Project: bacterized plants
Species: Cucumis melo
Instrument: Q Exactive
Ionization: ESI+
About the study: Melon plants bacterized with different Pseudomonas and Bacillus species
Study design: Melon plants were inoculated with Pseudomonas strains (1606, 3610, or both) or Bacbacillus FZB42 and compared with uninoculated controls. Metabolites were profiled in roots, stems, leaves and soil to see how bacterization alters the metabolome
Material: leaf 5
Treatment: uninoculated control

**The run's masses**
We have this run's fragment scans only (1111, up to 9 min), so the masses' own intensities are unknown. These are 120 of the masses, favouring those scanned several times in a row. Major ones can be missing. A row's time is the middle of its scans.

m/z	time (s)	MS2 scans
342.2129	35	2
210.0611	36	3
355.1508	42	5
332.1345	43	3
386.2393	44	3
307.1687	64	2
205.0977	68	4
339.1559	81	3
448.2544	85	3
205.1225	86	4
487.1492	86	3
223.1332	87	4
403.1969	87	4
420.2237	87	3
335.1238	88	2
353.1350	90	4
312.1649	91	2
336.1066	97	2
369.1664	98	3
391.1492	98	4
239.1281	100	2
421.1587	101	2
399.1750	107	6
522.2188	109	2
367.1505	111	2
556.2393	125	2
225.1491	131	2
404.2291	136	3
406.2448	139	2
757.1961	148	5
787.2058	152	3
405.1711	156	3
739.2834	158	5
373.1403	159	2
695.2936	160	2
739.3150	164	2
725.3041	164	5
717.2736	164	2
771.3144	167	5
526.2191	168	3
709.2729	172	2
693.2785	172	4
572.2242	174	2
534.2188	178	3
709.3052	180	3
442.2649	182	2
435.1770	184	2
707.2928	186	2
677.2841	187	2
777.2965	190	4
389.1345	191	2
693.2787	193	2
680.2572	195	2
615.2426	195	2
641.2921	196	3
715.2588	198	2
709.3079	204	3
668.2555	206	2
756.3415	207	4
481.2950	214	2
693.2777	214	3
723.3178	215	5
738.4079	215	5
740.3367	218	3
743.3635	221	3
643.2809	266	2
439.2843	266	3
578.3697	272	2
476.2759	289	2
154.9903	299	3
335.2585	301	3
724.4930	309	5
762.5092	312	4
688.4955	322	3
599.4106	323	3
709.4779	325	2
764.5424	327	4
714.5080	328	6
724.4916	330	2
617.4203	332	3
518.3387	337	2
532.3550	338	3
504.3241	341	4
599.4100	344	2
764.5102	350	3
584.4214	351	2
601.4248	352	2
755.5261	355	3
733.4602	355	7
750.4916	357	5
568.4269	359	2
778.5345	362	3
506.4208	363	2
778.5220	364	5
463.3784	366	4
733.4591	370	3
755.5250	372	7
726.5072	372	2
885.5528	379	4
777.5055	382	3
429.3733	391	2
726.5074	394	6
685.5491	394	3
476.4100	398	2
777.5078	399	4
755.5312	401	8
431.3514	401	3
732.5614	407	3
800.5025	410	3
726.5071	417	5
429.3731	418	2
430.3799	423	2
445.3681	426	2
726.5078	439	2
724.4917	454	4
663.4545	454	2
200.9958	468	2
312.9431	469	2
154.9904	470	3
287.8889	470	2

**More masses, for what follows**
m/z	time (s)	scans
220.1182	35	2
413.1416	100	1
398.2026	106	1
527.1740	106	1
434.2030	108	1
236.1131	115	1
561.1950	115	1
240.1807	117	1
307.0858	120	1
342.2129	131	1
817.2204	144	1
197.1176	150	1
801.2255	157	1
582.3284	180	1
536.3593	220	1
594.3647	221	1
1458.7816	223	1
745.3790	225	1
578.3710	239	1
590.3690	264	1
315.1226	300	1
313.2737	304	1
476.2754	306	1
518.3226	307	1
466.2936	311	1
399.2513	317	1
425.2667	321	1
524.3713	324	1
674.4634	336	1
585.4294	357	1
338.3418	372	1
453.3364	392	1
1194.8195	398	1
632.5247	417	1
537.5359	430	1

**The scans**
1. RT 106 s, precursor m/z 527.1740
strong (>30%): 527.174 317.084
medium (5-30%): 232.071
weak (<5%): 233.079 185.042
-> Tentatively COc1cc(C=CCO)cc(OC)c1OC1OC(CO)C(O)C(O)C1OC1OCC(O)(CO)C1O or a related isomer (C22H32O13, [M+Na]+). (p = 0.51).
Candidates for C22H32O13 [M+Na]+, with the chance of each:
  COc1cc(C=CCO)cc(OC)c1OC1OC(CO)C(O)C(O)C1OC1OCC(O)(CO)C1O: 0.19
  Tinosinen, COc1cc(C=CCO)cc(OC)c1OC1OC(CO)C(O)C(OC2OCC(O)(CO)C2O)C1O: 0.16
  COc1cc(C=CCO)cc(OC)c1OC1OC(CO)C(O)C(OC2OCC(O)(OC)C2O)C1O: 0.04
  none of these: 0.61
Fragment ions:
  527.174 C22H32NaO13+ precursor
  317.084 C11H18NaO9+
  233.079 C11H14NaO4+
  232.071 C11H13NaO4+•
  185.042 C6H10NaO5+

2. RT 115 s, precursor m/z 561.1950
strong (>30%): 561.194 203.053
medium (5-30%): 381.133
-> Likely Tanegoside (Not validated), COc1cc(C2OCC(C(OC3OC(CO)C(O)C(O)C3O)c3ccc(O)c(OC)c3)C2CO)ccc1O or a close isomer (C26H34O12, [M+Na]+). (p = 0.86). Class: Lignan glycosides.
Candidates for C26H34O12 [M+Na]+, with the chance of each:
  Tanegoside (Not validated), COc1cc(C2OCC(C(OC3OC(CO)C(O)C(O)C3O)c3ccc(O)c(OC)c3)C2CO)ccc1O: 0.18
  none of these: 0.82
Fragment ions:
  561.194 C26H34NaO12+ precursor
  203.053 C6H12NaO6+

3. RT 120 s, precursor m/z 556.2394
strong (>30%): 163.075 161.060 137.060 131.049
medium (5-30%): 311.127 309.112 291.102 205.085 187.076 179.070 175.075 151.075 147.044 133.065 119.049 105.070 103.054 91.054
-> Tentatively COc1cc(C(OC2OC(CO)C(O)C(O)C2O)C(CO)Oc2ccc(C=CCO)cc2OC)ccc1O or a related isomer (C26H34O12, [M+NH4]+). (p = 0.53).
Fragment ions:
  291.102 C19H15O3+
  205.085 C12H13O3+
  187.076 C12H11O2+
  179.070 C10H11O3+
  175.075 C11H11O2+
  163.075 C10H11O2+
  161.060 C10H9O2+
  151.075 C9H11O2+
  147.044 C9H7O2+
  137.060 C8H9O2+
  133.065 C9H9O+
  131.049 C9H7O+
  119.049 C8H7O+
  105.070 C8H9+
  103.054 C8H7+
  91.054 C7H7+

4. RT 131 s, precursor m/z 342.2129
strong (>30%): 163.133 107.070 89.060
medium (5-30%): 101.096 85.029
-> Likely CCCCOCCOCCOC1OC(CO)C(O)C(O)C1O or a close isomer (C14H28O8, [M+NH4]+). (p = 0.74).
Fragment ions:
  163.133 C8H19O3+
  107.070 C4H11O3+
  101.096 C6H13O+
  89.060 C4H9O2+
  85.029 C4H5O2+

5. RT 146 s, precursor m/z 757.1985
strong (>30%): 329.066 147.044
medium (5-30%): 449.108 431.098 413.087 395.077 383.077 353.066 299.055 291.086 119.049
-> Isoorientin 2''-[p-coumaroyl-(->6)-glucoside], O=C(C=Cc1ccc(O)cc1)OCC1OC(OC2C(c3c(O)cc4oc(-c5ccc(O)c(O)c5)cc(=O)c4c3O)OC(CO)C(O)C2O)C(O)C(O)C1O or a close isomer (C36H36O18, [M+H]+). (p = 0.99).
Candidates for C36H36O18 [M+H]+, with the chance of each:
  Isoorientin 2''-[p-coumaroyl-(->6)-glucoside], O=C(C=Cc1ccc(O)cc1)OCC1OC(OC2C(c3c(O)cc4oc(-c5ccc(O)c(O)c5)cc(=O)c4c3O)OC(CO)C(O)C2O)C(O)C(O)C1O: 0.10
  O=C(C=Cc1ccc(O)cc1)OCC1OC(Oc2cc3oc(-c4ccc(O)c(O)c4)cc(=O)c3c(O)c2C2OC(CO)C(O)C(O)C2O)C(O)C(O)C1O (in silico): 0.07
  none of these: 0.83
Fragment ions:
  449.108 C21H21O11+
  431.098 C21H19O10+
  413.087 C21H17O9+
  395.077 C21H15O8+
  383.077 C20H15O8+
  353.066 C19H13O7+
  329.066 C17H13O7+
  299.055 C16H11O6+
  291.086 C15H15O6+
  147.044 C9H7O2+
  119.049 C8H7O+

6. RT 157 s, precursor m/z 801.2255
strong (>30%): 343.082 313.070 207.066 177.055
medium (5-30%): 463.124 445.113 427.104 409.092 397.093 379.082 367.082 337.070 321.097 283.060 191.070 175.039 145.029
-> Tentatively 6'''-O-Sinapoylsaponarin, COc1cc(C=CC(=O)OCC2OC(Oc3cc4oc(-c5ccc(O)cc5)cc(=O)c4c(O)c3C3OC(CO)C(O)C(O)C3O)C(O)C(O)C2O)cc(OC)c1O or a related isomer (C38H40O19, [M+H]+). (p = 0.52).
Candidates for C38H40O19 [M+H]+, with the chance of each:
  6'''-O-Sinapoylsaponarin, COc1cc(C=CC(=O)OCC2OC(Oc3cc4oc(-c5ccc(O)cc5)cc(=O)c4c(O)c3C3OC(CO)C(O)C(O)C3O)C(O)C(O)C2O)cc(OC)c1O: 0.14
  2''-O-(6-sinapoylglucosyl)isovitexin, COc1cc(C=CC(=O)OCC2OC(OC3C(c4c(O)cc5oc(-c6ccc(O)cc6)cc(=O)c5c4O)OC(CO)C(O)C3O)C(O)C(O)C2O)cc(OC)c1O: 0.09
  none of these: 0.77
Fragment ions:
  463.124 C22H23O11+
  445.113 C22H21O10+
  427.104 C22H19O9+
  409.092 C22H17O8+
  397.093 C21H17O8+
  379.082 C21H15O7+
  367.082 C20H15O7+
  343.082 C18H15O7+
  337.070 C19H13O6+
  321.097 C16H17O7+
  313.070 C17H13O6+
  283.060 C16H11O5+
  207.066 C11H11O4+
  191.070 C11H11O3+
  177.055 C10H9O3+
  175.039 C10H7O3+
  145.029 C9H5O2+

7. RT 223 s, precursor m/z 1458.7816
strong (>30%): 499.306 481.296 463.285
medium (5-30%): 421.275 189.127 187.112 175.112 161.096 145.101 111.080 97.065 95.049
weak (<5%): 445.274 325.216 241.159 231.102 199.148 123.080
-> Tentatively Cucurbitacin B 2-O-beta-D-glucoside, CC(=O)OC(C)(C)C=CC(=O)C(C)(O)C1C(O)CC2(C)C3CC=C4C(CC(OC5OC(CO)C(O)C(O)C5O)C(=O)C4(C)C)C3(C)C(=O)CC12C or a related isomer (C38H56O13, [2M+NH4]+). (p = 0.67). Class: Steroids and steroid derivatives. Another ion of the same compound would help confirm this.
Fragment ions:
  499.306 C30H43O6+
  481.296 C30H41O5+
  463.285 C30H39O4+
  445.274 C30H37O3+
  421.275 C28H37O3+
  325.216 C22H29O2+
  241.159 C17H21O+
  231.102 C14H15O3+
  199.148 C15H19+
  189.127 C13H17O+
  187.112 C13H15O+
  175.112 C12H15O+
  161.096 C11H13O+
  145.101 C11H13+
  123.080 C8H11O+
  111.080 C7H11O+
  97.065 C6H9O+
  95.049 C6H7O+

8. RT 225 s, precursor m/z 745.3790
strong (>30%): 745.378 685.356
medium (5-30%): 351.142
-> Likely Arvenin II, CC(=O)OC(C)(C)CCC(=O)C(C)(O)C1C(O)CC2(C)C3CC=C4C(CC(OC5OC(CO)C(O)C(O)C5O)C(=O)C4(C)C)C3(C)C(=O)CC12C or a close isomer (C38H58O13, [M+Na]+). (p = 0.84). Class: Steroids and steroid derivatives.
Candidates for C38H58O13 [M+Na]+, with the chance of each:
  Arvenin II, CC(=O)OC(C)(C)CCC(=O)C(C)(O)C1C(O)CC2(C)C3CC=C4C(CC(OC5OC(CO)C(O)C(O)C5O)C(=O)C4(C)C)C3(C)C(=O)CC12C: 0.33
  none of these: 0.67
Fragment ions:
  745.378 C38H58NaO13+ precursor
  685.356 C36H54NaO11+ (loss of C2H4O2)
  351.142 C16H24NaO7+

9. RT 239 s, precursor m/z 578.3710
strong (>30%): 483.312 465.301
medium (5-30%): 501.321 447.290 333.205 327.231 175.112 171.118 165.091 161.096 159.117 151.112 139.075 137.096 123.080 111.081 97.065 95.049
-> C32H48O8, [M+NH4]+: Cucurbitacin q1 or an isomer (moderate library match). CC(=O)OC(C)(C)C=CC(=O)C(C)(O)C1C(O)CC2(C)C3CC=C4C(CC(O)C(O)C4(C)C)C3(C)C(=O)CC12C.
Fragment ions:
  501.321 C30H45O6+ (loss of C2H7NO2)
  483.312 C30H43O5+
  465.301 C30H41O4+
  447.290 C30H39O3+
  333.205 C20H29O4+
  327.231 C22H31O2+
  171.118 C13H15+
  161.096 C11H13O+
  159.117 C12H15+
  151.112 C10H15O+
  139.075 C8H11O2+
  137.096 C9H13O+
  123.080 C8H11O+
  111.081 C7H11O+
  97.065 C6H9O+
  95.049 C6H7O+

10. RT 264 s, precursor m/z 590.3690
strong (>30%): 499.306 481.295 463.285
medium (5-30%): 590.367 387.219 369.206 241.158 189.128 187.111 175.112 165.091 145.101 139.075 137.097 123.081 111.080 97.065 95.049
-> Tentatively CCC(=O)OC(C)(C)C=CC(=O)C(C)(O)C1C(O)CC2(C)C3CC=C4C(CC(O)C(=O)C4(C)C)C3(C)C(=O)CC12C (C33H48O8, [M+NH4]+). (p = 0.61).
Candidates for C33H48O8 [M+NH4]+, with the chance of each:
  CCC(=O)OC(C)(C)C=CC(=O)C(C)(O)C1C(O)CC2(C)C3CC=C4C(CC(O)C(=O)C4(C)C)C3(C)C(=O)CC12C: 0.61
  none of these: 0.39
Fragment ions:
  590.367 C33H52NO8+ precursor
  499.306 C30H43O6+ (loss of C3H9NO2)
  481.295 C30H41O5+
  463.285 C30H39O4+
  369.206 C23H29O4+
  241.158 C17H21O+
  189.128 C13H17O+
  187.111 C13H15O+
  175.112 C12H15O+
  165.091 C10H13O2+
  145.101 C11H13+
  139.075 C8H11O2+
  137.097 C9H13O+
  123.081 C8H11O+
  111.080 C7H11O+
  97.065 C6H9O+
  95.049 C6H7O+

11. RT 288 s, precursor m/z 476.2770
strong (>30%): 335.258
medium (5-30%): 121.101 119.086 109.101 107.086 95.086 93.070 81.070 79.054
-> lysophosphatidylethanolamine; LPE 18:3; C23H42NO7P; [M+H]+.
Fragment ions:
  335.258 C21H35O3+
  121.101 C9H13+
  119.086 C9H11+
  109.101 C8H13+
  107.086 C8H11+
  95.086 C7H11+
  93.070 C7H9+
  81.070 C6H9+
  79.054 C6H7+

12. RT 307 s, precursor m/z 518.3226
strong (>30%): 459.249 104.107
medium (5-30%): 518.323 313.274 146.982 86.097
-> Lipid LPC 16:0 (C24H50NO7P, [M+Na]+), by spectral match.
Fragment ions:
  518.323 C24H50NNaO7P+ precursor
  459.249 C21H41NaO7P+ (loss of C3H9N)
  313.274 C19H37O3+
  146.982 C2H5NaO4P+
  104.107 C5H14NO+
  86.097 C5H12N+

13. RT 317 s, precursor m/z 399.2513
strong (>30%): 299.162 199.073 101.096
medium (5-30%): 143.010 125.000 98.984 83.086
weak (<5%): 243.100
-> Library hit: Tri(butoxyethyl)phosphate; C18H39O7P; [M+H]+; CCCCOCCOP(=O)(OCCOCCCC)OCCOCCCC. Regioisomers cannot be ruled out by MS2.
Fragment ions:
  299.162 C12H28O6P+ (piece *OP(=O)(OCCOCCCC)OCCOCCCC)
  243.100 C8H20O6P+
  199.073 C6H16O5P+
  143.010 C2H8O5P+
  125.000 C2H6O4P+
  101.096 C6H13O+ (piece *CCOCCCC)
  98.984 H4O4P+
  83.086 C6H11+

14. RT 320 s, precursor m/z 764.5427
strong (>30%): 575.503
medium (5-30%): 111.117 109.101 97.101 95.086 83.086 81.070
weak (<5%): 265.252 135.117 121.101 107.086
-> Lipid: PG 34:2 (C40H75O10P, [M+NH4]+).
Fragment ions:
  575.503 C37H67O4+
  265.252 C18H33O+
  135.117 C10H15+
  121.101 C9H13+
  111.117 C8H15+
  109.101 C8H13+
  107.086 C8H11+
  97.101 C7H13+
  95.086 C7H11+
  83.086 C6H11+
  81.070 C6H9+

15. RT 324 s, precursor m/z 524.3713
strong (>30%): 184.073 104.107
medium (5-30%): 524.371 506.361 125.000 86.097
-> Fragments are those of a lysophosphatidylcholine. Mass fits LPC 18:0, C26H54NO7P, as [M+H]+.
Fragment ions:
  524.371 C26H55NO7P+ precursor
  506.361 C26H53NO6P+ (loss of H2O)
  184.073 C5H15NO4P+
  125.000 C2H6O4P+
  104.107 C5H14NO+
  86.097 C5H12N+

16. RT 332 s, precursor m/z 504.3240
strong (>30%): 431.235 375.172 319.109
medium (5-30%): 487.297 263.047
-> Tentatively CC(C)(C)c1cc2c(c(C(C)(C)C)c1)OP(=O)(O)Oc1c(cc(C(C)(C)C)cc1C(C)(C)C)C2 (C29H43O4P, [M+NH4]+). (p = 0.63).
Candidates for C29H43O4P [M+NH4]+, with the chance of each:
  CC(C)(C)c1cc2c(c(C(C)(C)C)c1)OP(=O)(O)Oc1c(cc(C(C)(C)C)cc1C(C)(C)C)C2: 0.63
  none of these: 0.37
Fragment ions:
  487.297 C29H44O4P+ (loss of NH3)
  431.235 C25H36O4P+ (loss of C4H11N)
  375.172 C21H28O4P+
  319.109 C17H20O4P+
  263.047 C13H12O4P+

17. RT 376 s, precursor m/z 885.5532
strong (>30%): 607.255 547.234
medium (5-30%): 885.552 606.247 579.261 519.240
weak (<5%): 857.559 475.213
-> Tentatively Pheophytin-b, C=Cc1c(C)c2cc3nc(c4c5[nH]c(cc6nc(cc1[nH]2)C(C=O)=C6CC)c(C)c5C(=O)C4C(=O)OC)C(CCC(=O)OCC=C(C)CCCC(C)CCCC(C)CCCC(C)C)C3C or a related isomer (C55H72N4O6, [M+H]+). (p = 0.66).
Fragment ions:
  885.552 C55H73N4O6+ precursor
  857.559 C54H73N4O5+ (loss of CO)
  607.255 C35H35N4O6+
  606.247 C35H34N4O6+•
  579.261 C34H35N4O5+
  547.234 C33H31N4O4+
  519.240 C32H31N4O3+

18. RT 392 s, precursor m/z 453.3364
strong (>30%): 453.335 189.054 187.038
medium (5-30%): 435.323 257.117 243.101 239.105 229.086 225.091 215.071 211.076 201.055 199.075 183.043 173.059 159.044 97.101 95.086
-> Tentatively CC(=CCC1=C(O)c2ccccc2C(=O)C1=O)CCCC(C)CCCC(C)CCCC(C)C or a related isomer (C30H44O3, [M+H]+). (p = 0.62).
Fragment ions:
  453.335 C30H45O3+ precursor
  257.117 C16H17O3+
  243.101 C15H15O3+
  229.086 C14H13O3+
  225.091 C15H13O2+
  215.071 C13H11O3+
  211.076 C14H11O2+
  201.055 C12H9O3+
  199.075 C13H11O2+
  189.054 C11H9O3+
  187.038 C11H7O3+
  173.059 C11H9O2+
  159.044 C10H7O2+
  97.101 C7H13+
  95.086 C7H11+

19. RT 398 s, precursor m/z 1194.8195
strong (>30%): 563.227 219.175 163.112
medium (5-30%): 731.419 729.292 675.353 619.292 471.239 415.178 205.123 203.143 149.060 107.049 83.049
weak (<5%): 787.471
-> Likely Antioxidant 1010, CC(C)(C)c1cc(CCC(=O)OCC(COC(=O)CCc2cc(C(C)(C)C)c(O)c(C(C)(C)C)c2)(COC(=O)CCc2cc(C(C)(C)C)c(O)c(C(C)(C)C)c2)COC(=O)CCc2cc(C(C)(C)C)c(O)c(C(C)(C)C)c2)cc(C(C)(C)C)c1O (C73H108O12, [M+NH4]+). (p = 0.85).
Candidates for C73H108O12 [M+NH4]+, with the chance of each:
  Antioxidant 1010, CC(C)(C)c1cc(CCC(=O)OCC(COC(=O)CCc2cc(C(C)(C)C)c(O)c(C(C)(C)C)c2)(COC(=O)CCc2cc(C(C)(C)C)c(O)c(C(C)(C)C)c2)COC(=O)CCc2cc(C(C)(C)C)c(O)c(C(C)(C)C)c2)cc(C(C)(C)C)c1O: 0.85
  none of these: 0.15
Fragment ions:
  731.419 C47H57NO6+•
  729.292 C41H45O12+
  675.353 C40H51O9+
  471.239 C27H35O7+
  415.178 C26H25NO4+•
  219.175 C15H23O+ (piece *Cc1cc(C(C)(C)C)c(O)c(C(C)(C)C)c1)
  205.123 C13H17O2+
  203.143 C14H19O+
  163.112 C11H15O+
  149.060 C9H9O2+
  107.049 C7H7O+ hydroxybenzyl
  83.049 C5H7O+

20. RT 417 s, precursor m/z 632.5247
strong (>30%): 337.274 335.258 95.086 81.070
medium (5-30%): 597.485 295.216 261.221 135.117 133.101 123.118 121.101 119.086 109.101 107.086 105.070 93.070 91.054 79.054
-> DG 18:2_18:3, C39H66O5, [M+NH4]+; diacylglycerol by its class-specific fragments. Chain lengths come from the fragments; sn-positions and double-bond positions are open.
Fragment ions:
  337.274 C21H37O3+
  335.258 C21H35O3+
  261.221 C18H29O+
  135.117 C10H15+
  133.101 C10H13+
  123.118 C9H15+
  121.101 C9H13+
  119.086 C9H11+
  109.101 C8H13+
  107.086 C8H11+
  105.070 C8H9+
  95.086 C7H11+
  93.070 C7H9+
  91.054 C7H7+
  81.070 C6H9+
  79.054 C6H7+

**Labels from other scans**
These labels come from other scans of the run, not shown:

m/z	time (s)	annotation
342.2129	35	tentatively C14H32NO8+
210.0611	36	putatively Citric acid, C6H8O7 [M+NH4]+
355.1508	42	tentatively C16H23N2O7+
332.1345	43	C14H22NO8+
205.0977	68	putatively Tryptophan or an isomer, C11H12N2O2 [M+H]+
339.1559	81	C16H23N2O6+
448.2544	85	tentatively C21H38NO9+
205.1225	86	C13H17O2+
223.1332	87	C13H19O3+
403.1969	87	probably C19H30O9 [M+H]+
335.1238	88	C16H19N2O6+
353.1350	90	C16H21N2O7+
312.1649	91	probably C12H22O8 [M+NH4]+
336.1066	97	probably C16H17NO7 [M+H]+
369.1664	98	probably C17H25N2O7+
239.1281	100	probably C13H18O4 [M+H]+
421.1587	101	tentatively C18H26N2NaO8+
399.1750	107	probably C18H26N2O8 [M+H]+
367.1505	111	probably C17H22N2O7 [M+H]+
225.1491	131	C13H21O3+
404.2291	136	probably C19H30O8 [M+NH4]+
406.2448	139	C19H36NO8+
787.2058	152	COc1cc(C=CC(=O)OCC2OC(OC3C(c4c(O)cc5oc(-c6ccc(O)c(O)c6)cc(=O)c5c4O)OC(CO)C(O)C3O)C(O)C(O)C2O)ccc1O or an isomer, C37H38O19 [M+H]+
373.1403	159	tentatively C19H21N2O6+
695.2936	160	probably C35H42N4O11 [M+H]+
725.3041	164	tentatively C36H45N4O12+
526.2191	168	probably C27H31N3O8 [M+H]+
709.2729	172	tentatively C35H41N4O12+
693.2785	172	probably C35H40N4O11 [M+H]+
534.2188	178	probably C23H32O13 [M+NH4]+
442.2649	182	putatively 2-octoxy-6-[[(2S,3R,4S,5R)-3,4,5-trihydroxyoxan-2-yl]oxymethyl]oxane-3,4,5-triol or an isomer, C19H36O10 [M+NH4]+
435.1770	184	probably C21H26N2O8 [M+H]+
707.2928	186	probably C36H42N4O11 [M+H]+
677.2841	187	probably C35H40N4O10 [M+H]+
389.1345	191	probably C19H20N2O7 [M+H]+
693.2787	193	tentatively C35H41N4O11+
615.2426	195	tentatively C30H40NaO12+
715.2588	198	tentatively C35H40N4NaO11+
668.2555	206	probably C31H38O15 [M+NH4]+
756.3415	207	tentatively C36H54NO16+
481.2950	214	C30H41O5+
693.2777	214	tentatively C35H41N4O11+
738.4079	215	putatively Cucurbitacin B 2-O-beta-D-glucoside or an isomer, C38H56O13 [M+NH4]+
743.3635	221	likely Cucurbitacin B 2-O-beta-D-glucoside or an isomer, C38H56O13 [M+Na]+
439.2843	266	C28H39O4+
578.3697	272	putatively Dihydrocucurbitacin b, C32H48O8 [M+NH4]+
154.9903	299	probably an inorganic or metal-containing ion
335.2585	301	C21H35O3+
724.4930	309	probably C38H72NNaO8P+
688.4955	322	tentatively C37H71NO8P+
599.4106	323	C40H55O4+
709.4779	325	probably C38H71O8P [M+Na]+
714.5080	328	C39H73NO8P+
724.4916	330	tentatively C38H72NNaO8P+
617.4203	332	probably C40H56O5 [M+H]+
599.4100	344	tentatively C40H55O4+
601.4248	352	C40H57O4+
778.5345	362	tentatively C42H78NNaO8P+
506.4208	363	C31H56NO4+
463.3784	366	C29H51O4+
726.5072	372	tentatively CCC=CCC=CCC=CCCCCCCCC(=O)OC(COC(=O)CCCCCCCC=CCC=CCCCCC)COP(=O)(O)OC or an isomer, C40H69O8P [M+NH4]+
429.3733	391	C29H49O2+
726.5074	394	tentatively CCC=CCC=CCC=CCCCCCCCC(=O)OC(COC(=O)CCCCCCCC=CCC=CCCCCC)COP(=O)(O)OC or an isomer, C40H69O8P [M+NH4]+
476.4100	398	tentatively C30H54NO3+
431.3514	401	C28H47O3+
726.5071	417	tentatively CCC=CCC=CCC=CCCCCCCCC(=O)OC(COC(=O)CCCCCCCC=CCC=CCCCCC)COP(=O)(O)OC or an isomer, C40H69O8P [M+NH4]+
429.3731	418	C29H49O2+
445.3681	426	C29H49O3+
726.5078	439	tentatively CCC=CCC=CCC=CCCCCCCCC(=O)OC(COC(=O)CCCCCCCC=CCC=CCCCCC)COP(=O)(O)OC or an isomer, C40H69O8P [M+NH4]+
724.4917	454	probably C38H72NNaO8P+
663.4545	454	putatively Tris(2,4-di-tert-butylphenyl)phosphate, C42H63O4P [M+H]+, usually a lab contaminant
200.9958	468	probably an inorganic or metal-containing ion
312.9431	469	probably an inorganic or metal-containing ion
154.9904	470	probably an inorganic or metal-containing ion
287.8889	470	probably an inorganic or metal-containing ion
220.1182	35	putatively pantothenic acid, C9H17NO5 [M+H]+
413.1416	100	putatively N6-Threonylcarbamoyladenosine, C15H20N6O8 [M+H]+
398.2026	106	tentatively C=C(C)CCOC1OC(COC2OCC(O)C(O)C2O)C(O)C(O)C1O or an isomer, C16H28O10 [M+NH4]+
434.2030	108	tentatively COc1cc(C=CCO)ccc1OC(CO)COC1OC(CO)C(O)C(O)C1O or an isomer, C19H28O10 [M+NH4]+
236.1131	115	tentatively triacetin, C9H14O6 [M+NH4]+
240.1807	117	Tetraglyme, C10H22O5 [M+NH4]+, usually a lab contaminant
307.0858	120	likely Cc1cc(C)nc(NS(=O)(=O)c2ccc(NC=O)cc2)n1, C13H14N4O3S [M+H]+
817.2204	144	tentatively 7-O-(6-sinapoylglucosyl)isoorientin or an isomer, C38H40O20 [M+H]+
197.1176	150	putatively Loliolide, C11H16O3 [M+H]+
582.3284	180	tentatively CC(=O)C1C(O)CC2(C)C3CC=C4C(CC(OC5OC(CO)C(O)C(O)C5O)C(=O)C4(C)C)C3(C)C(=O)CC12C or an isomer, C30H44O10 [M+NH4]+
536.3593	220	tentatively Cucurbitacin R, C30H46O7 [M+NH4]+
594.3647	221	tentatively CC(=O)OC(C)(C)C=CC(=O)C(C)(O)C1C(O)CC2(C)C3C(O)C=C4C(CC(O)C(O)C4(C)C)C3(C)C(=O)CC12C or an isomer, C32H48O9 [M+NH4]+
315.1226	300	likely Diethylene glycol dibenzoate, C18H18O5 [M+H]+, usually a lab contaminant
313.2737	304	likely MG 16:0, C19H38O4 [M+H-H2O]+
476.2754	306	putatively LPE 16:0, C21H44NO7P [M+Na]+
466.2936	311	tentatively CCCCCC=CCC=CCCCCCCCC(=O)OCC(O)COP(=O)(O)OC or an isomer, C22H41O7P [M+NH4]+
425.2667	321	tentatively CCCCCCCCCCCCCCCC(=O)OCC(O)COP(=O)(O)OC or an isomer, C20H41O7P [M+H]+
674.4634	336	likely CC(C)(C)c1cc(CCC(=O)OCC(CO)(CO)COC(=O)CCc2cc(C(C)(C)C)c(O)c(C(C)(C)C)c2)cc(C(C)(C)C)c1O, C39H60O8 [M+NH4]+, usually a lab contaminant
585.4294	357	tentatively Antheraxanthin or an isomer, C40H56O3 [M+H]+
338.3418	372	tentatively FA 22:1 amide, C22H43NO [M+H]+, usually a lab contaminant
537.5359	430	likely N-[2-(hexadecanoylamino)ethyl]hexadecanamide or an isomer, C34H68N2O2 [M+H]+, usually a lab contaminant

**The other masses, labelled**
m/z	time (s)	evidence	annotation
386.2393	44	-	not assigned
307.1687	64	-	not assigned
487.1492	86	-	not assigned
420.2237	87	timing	probably [M+NH4]+ of the molecule that gives 403.1969 (C19H30O9)
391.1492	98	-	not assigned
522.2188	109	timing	probably [M+NH4]+ of the molecule that gives 527.1740 (C22H32O13)
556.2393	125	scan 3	tentatively COc1cc(C(OC2OC(CO)C(O)C(O)C2O)C(CO)Oc2ccc(C=CCO)cc2OC)ccc1O or an isomer, C26H34O12 [M+NH4]+
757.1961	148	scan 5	Isoorientin 2''-[p-coumaroyl-(->6)-glucoside] or an isomer, C36H36O18 [M+H]+
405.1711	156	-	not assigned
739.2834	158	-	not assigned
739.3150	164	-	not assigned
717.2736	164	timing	probably [M+Na]+ of the molecule that gives 695.2936 (C35H42N4O11)
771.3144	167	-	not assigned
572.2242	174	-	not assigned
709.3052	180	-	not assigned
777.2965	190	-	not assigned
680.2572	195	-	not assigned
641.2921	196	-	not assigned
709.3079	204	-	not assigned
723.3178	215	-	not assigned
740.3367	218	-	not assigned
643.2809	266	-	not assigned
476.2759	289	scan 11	LPE 18:3, C23H42NO7P [M+H]+
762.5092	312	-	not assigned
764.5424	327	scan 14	PG 34:2 or its isomer BMP, C40H75O10P [M+NH4]+
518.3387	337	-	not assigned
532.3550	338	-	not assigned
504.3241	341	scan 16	tentatively CC(C)(C)c1cc2c(c(C(C)(C)C)c1)OP(=O)(O)Oc1c(cc(C(C)(C)C)cc1C(C)(C)C)C2, C29H43O4P [M+NH4]+, usually a lab contaminant
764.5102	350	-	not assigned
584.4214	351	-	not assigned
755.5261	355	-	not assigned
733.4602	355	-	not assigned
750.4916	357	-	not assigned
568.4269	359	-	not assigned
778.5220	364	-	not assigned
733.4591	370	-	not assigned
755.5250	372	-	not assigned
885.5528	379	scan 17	tentatively Pheophytin-b or an isomer, C55H72N4O6 [M+H]+
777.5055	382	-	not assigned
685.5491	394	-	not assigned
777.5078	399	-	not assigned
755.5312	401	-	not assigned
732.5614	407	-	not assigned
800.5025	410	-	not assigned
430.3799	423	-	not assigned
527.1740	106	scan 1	tentatively COc1cc(C=CCO)cc(OC)c1OC1OC(CO)C(O)C(O)C1OC1OCC(O)(CO)C1O or an isomer, C22H32O13 [M+Na]+
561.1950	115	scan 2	likely Tanegoside (Not validated) or an isomer, C26H34O12 [M+Na]+
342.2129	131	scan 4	likely CCCCOCCOCCOC1OC(CO)C(O)C(O)C1O or an isomer, C14H28O8 [M+NH4]+, usually a lab contaminant
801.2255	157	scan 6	tentatively 6'''-O-Sinapoylsaponarin or an isomer, C38H40O19 [M+H]+
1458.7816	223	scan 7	tentatively Cucurbitacin B 2-O-beta-D-glucoside or an isomer, C38H56O13 [2M+NH4]+
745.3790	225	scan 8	likely Arvenin II or an isomer, C38H58O13 [M+Na]+
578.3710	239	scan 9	tentatively Cucurbitacin q1 or an isomer, C32H48O8 [M+NH4]+
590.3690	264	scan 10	tentatively CCC(=O)OC(C)(C)C=CC(=O)C(C)(O)C1C(O)CC2(C)C3CC=C4C(CC(O)C(=O)C4(C)C)C3(C)C(=O)CC12C, C33H48O8 [M+NH4]+
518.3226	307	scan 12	putatively LPC 16:0, C24H50NO7P [M+Na]+
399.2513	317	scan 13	putatively Tri(butoxyethyl)phosphate, C18H39O7P [M+H]+, usually a lab contaminant
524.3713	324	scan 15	LPC 18:0, C26H54NO7P [M+H]+
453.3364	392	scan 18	tentatively CC(=CCC1=C(O)c2ccccc2C(=O)C1=O)CCCC(C)CCCC(C)CCCC(C)C or an isomer, C30H44O3 [M+H]+
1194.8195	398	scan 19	likely Antioxidant 1010, C73H108O12 [M+NH4]+, usually a lab contaminant
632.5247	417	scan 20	DG 18:2_18:3, C39H66O5 [M+NH4]+

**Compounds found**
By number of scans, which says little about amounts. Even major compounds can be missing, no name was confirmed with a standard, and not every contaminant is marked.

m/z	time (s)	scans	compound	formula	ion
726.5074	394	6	tentatively CCC=CCC=CCC=CCCCCCCCC(=O)OC(COC(=O)CCCCCCCC=CCC=CCCCCC)COP(=O)(O)OC or an isomer	C40H69O8P	[M+NH4]+
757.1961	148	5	Isoorientin 2''-[p-coumaroyl-(->6)-glucoside] or an isomer	C36H36O18	[M+H]+
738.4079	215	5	putatively Cucurbitacin B 2-O-beta-D-glucoside or an isomer	C38H56O13	[M+NH4]+
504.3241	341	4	tentatively CC(C)(C)c1cc2c(c(C(C)(C)C)c1)OP(=O)(O)Oc1c(cc(C(C)(C)C)cc1C(C)(C)C)C2, usually a lab contaminant	C29H43O4P	[M+NH4]+
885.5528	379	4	tentatively Pheophytin-b or an isomer	C55H72N4O6	[M+H]+
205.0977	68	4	putatively Tryptophan or an isomer	C11H12N2O2	[M+H]+
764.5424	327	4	PG 34:2 or its isomer BMP	C40H75O10P	[M+NH4]+
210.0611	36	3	putatively Citric acid	C6H8O7	[M+NH4]+
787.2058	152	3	COc1cc(C=CC(=O)OCC2OC(OC3C(c4c(O)cc5oc(-c6ccc(O)c(O)c6)cc(=O)c5c4O)OC(CO)C(O)C3O)C(O)C(O)C2O)ccc1O or an isomer	C37H38O19	[M+H]+
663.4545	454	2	putatively Tris(2,4-di-tert-butylphenyl)phosphate, usually a lab contaminant	C42H63O4P	[M+H]+
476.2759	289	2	LPE 18:3	C23H42NO7P	[M+H]+
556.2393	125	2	tentatively COc1cc(C(OC2OC(CO)C(O)C(O)C2O)C(CO)Oc2ccc(C=CCO)cc2OC)ccc1O or an isomer	C26H34O12	[M+NH4]+
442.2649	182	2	putatively 2-octoxy-6-[[(2S,3R,4S,5R)-3,4,5-trihydroxyoxan-2-yl]oxymethyl]oxane-3,4,5-triol or an isomer	C19H36O10	[M+NH4]+
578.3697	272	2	putatively Dihydrocucurbitacin b	C32H48O8	[M+NH4]+
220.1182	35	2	putatively pantothenic acid	C9H17NO5	[M+H]+
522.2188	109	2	tentatively COc1cc(C=CCO)cc(OC)c1OC1OC(CO)C(O)C(O)C1OC1OCC(O)(CO)C1O or an isomer	C22H32O13	probably [M+NH4]+
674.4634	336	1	likely CC(C)(C)c1cc(CCC(=O)OCC(CO)(CO)COC(=O)CCc2cc(C(C)(C)C)c(O)c(C(C)(C)C)c2)cc(C(C)(C)C)c1O, usually a lab contaminant	C39H60O8	[M+NH4]+
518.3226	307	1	putatively LPC 16:0	C24H50NO7P	[M+Na]+
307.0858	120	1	likely Cc1cc(C)nc(NS(=O)(=O)c2ccc(NC=O)cc2)n1	C13H14N4O3S	[M+H]+
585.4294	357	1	tentatively Antheraxanthin or an isomer	C40H56O3	[M+H]+
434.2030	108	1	tentatively COc1cc(C=CCO)ccc1OC(CO)COC1OC(CO)C(O)C(O)C1O or an isomer	C19H28O10	[M+NH4]+
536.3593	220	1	tentatively Cucurbitacin R	C30H46O7	[M+NH4]+
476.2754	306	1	putatively LPE 16:0	C21H44NO7P	[M+Na]+
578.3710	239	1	tentatively Cucurbitacin q1 or an isomer	C32H48O8	[M+NH4]+
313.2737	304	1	likely MG 16:0	C19H38O4	[M+H-H2O]+
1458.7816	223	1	tentatively Cucurbitacin B 2-O-beta-D-glucoside or an isomer	C38H56O13	[2M+NH4]+
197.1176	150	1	putatively Loliolide	C11H16O3	[M+H]+
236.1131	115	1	tentatively triacetin	C9H14O6	[M+NH4]+
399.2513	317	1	putatively Tri(butoxyethyl)phosphate, usually a lab contaminant	C18H39O7P	[M+H]+
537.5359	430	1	likely N-[2-(hexadecanoylamino)ethyl]hexadecanamide or an isomer, usually a lab contaminant	C34H68N2O2	[M+H]+
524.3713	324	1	LPC 18:0	C26H54NO7P	[M+H]+
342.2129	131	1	likely CCCCOCCOCCOC1OC(CO)C(O)C(O)C1O or an isomer, usually a lab contaminant	C14H28O8	[M+NH4]+
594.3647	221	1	tentatively CC(=O)OC(C)(C)C=CC(=O)C(C)(O)C1C(O)CC2(C)C3C(O)C=C4C(CC(O)C(O)C4(C)C)C3(C)C(=O)CC12C or an isomer	C32H48O9	[M+NH4]+
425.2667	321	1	tentatively CCCCCCCCCCCCCCCC(=O)OCC(O)COP(=O)(O)OC or an isomer	C20H41O7P	[M+H]+
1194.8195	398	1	likely Antioxidant 1010, usually a lab contaminant	C73H108O12	[M+NH4]+
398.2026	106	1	tentatively C=C(C)CCOC1OC(COC2OCC(O)C(O)C2O)C(O)C(O)C1O or an isomer	C16H28O10	[M+NH4]+
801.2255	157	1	tentatively 6'''-O-Sinapoylsaponarin or an isomer	C38H40O19	[M+H]+
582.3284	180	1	tentatively CC(=O)C1C(O)CC2(C)C3CC=C4C(CC(OC5OC(CO)C(O)C(O)C5O)C(=O)C4(C)C)C3(C)C(=O)CC12C or an isomer	C30H44O10	[M+NH4]+
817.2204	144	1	tentatively 7-O-(6-sinapoylglucosyl)isoorientin or an isomer	C38H40O20	[M+H]+
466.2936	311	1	tentatively CCCCCC=CCC=CCCCCCCCC(=O)OCC(O)COP(=O)(O)OC or an isomer	C22H41O7P	[M+NH4]+
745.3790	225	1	likely Arvenin II or an isomer	C38H58O13	[M+Na]+
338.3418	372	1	tentatively FA 22:1 amide, usually a lab contaminant	C22H43NO	[M+H]+
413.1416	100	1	putatively N6-Threonylcarbamoyladenosine	C15H20N6O8	[M+H]+
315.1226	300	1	likely Diethylene glycol dibenzoate, usually a lab contaminant	C18H18O5	[M+H]+
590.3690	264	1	tentatively CCC(=O)OC(C)(C)C=CC(=O)C(C)(O)C1C(O)CC2(C)C3CC=C4C(CC(O)C(=O)C4(C)C)C3(C)C(=O)CC12C	C33H48O8	[M+NH4]+
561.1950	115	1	likely Tanegoside (Not validated) or an isomer	C26H34O12	[M+Na]+
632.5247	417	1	DG 18:2_18:3	C39H66O5	[M+NH4]+
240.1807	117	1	Tetraglyme, usually a lab contaminant	C10H22O5	[M+NH4]+
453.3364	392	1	tentatively CC(=CCC1=C(O)c2ccccc2C(=O)C1=O)CCCC(C)CCCC(C)CCCC(C)C or an isomer	C30H44O3	[M+H]+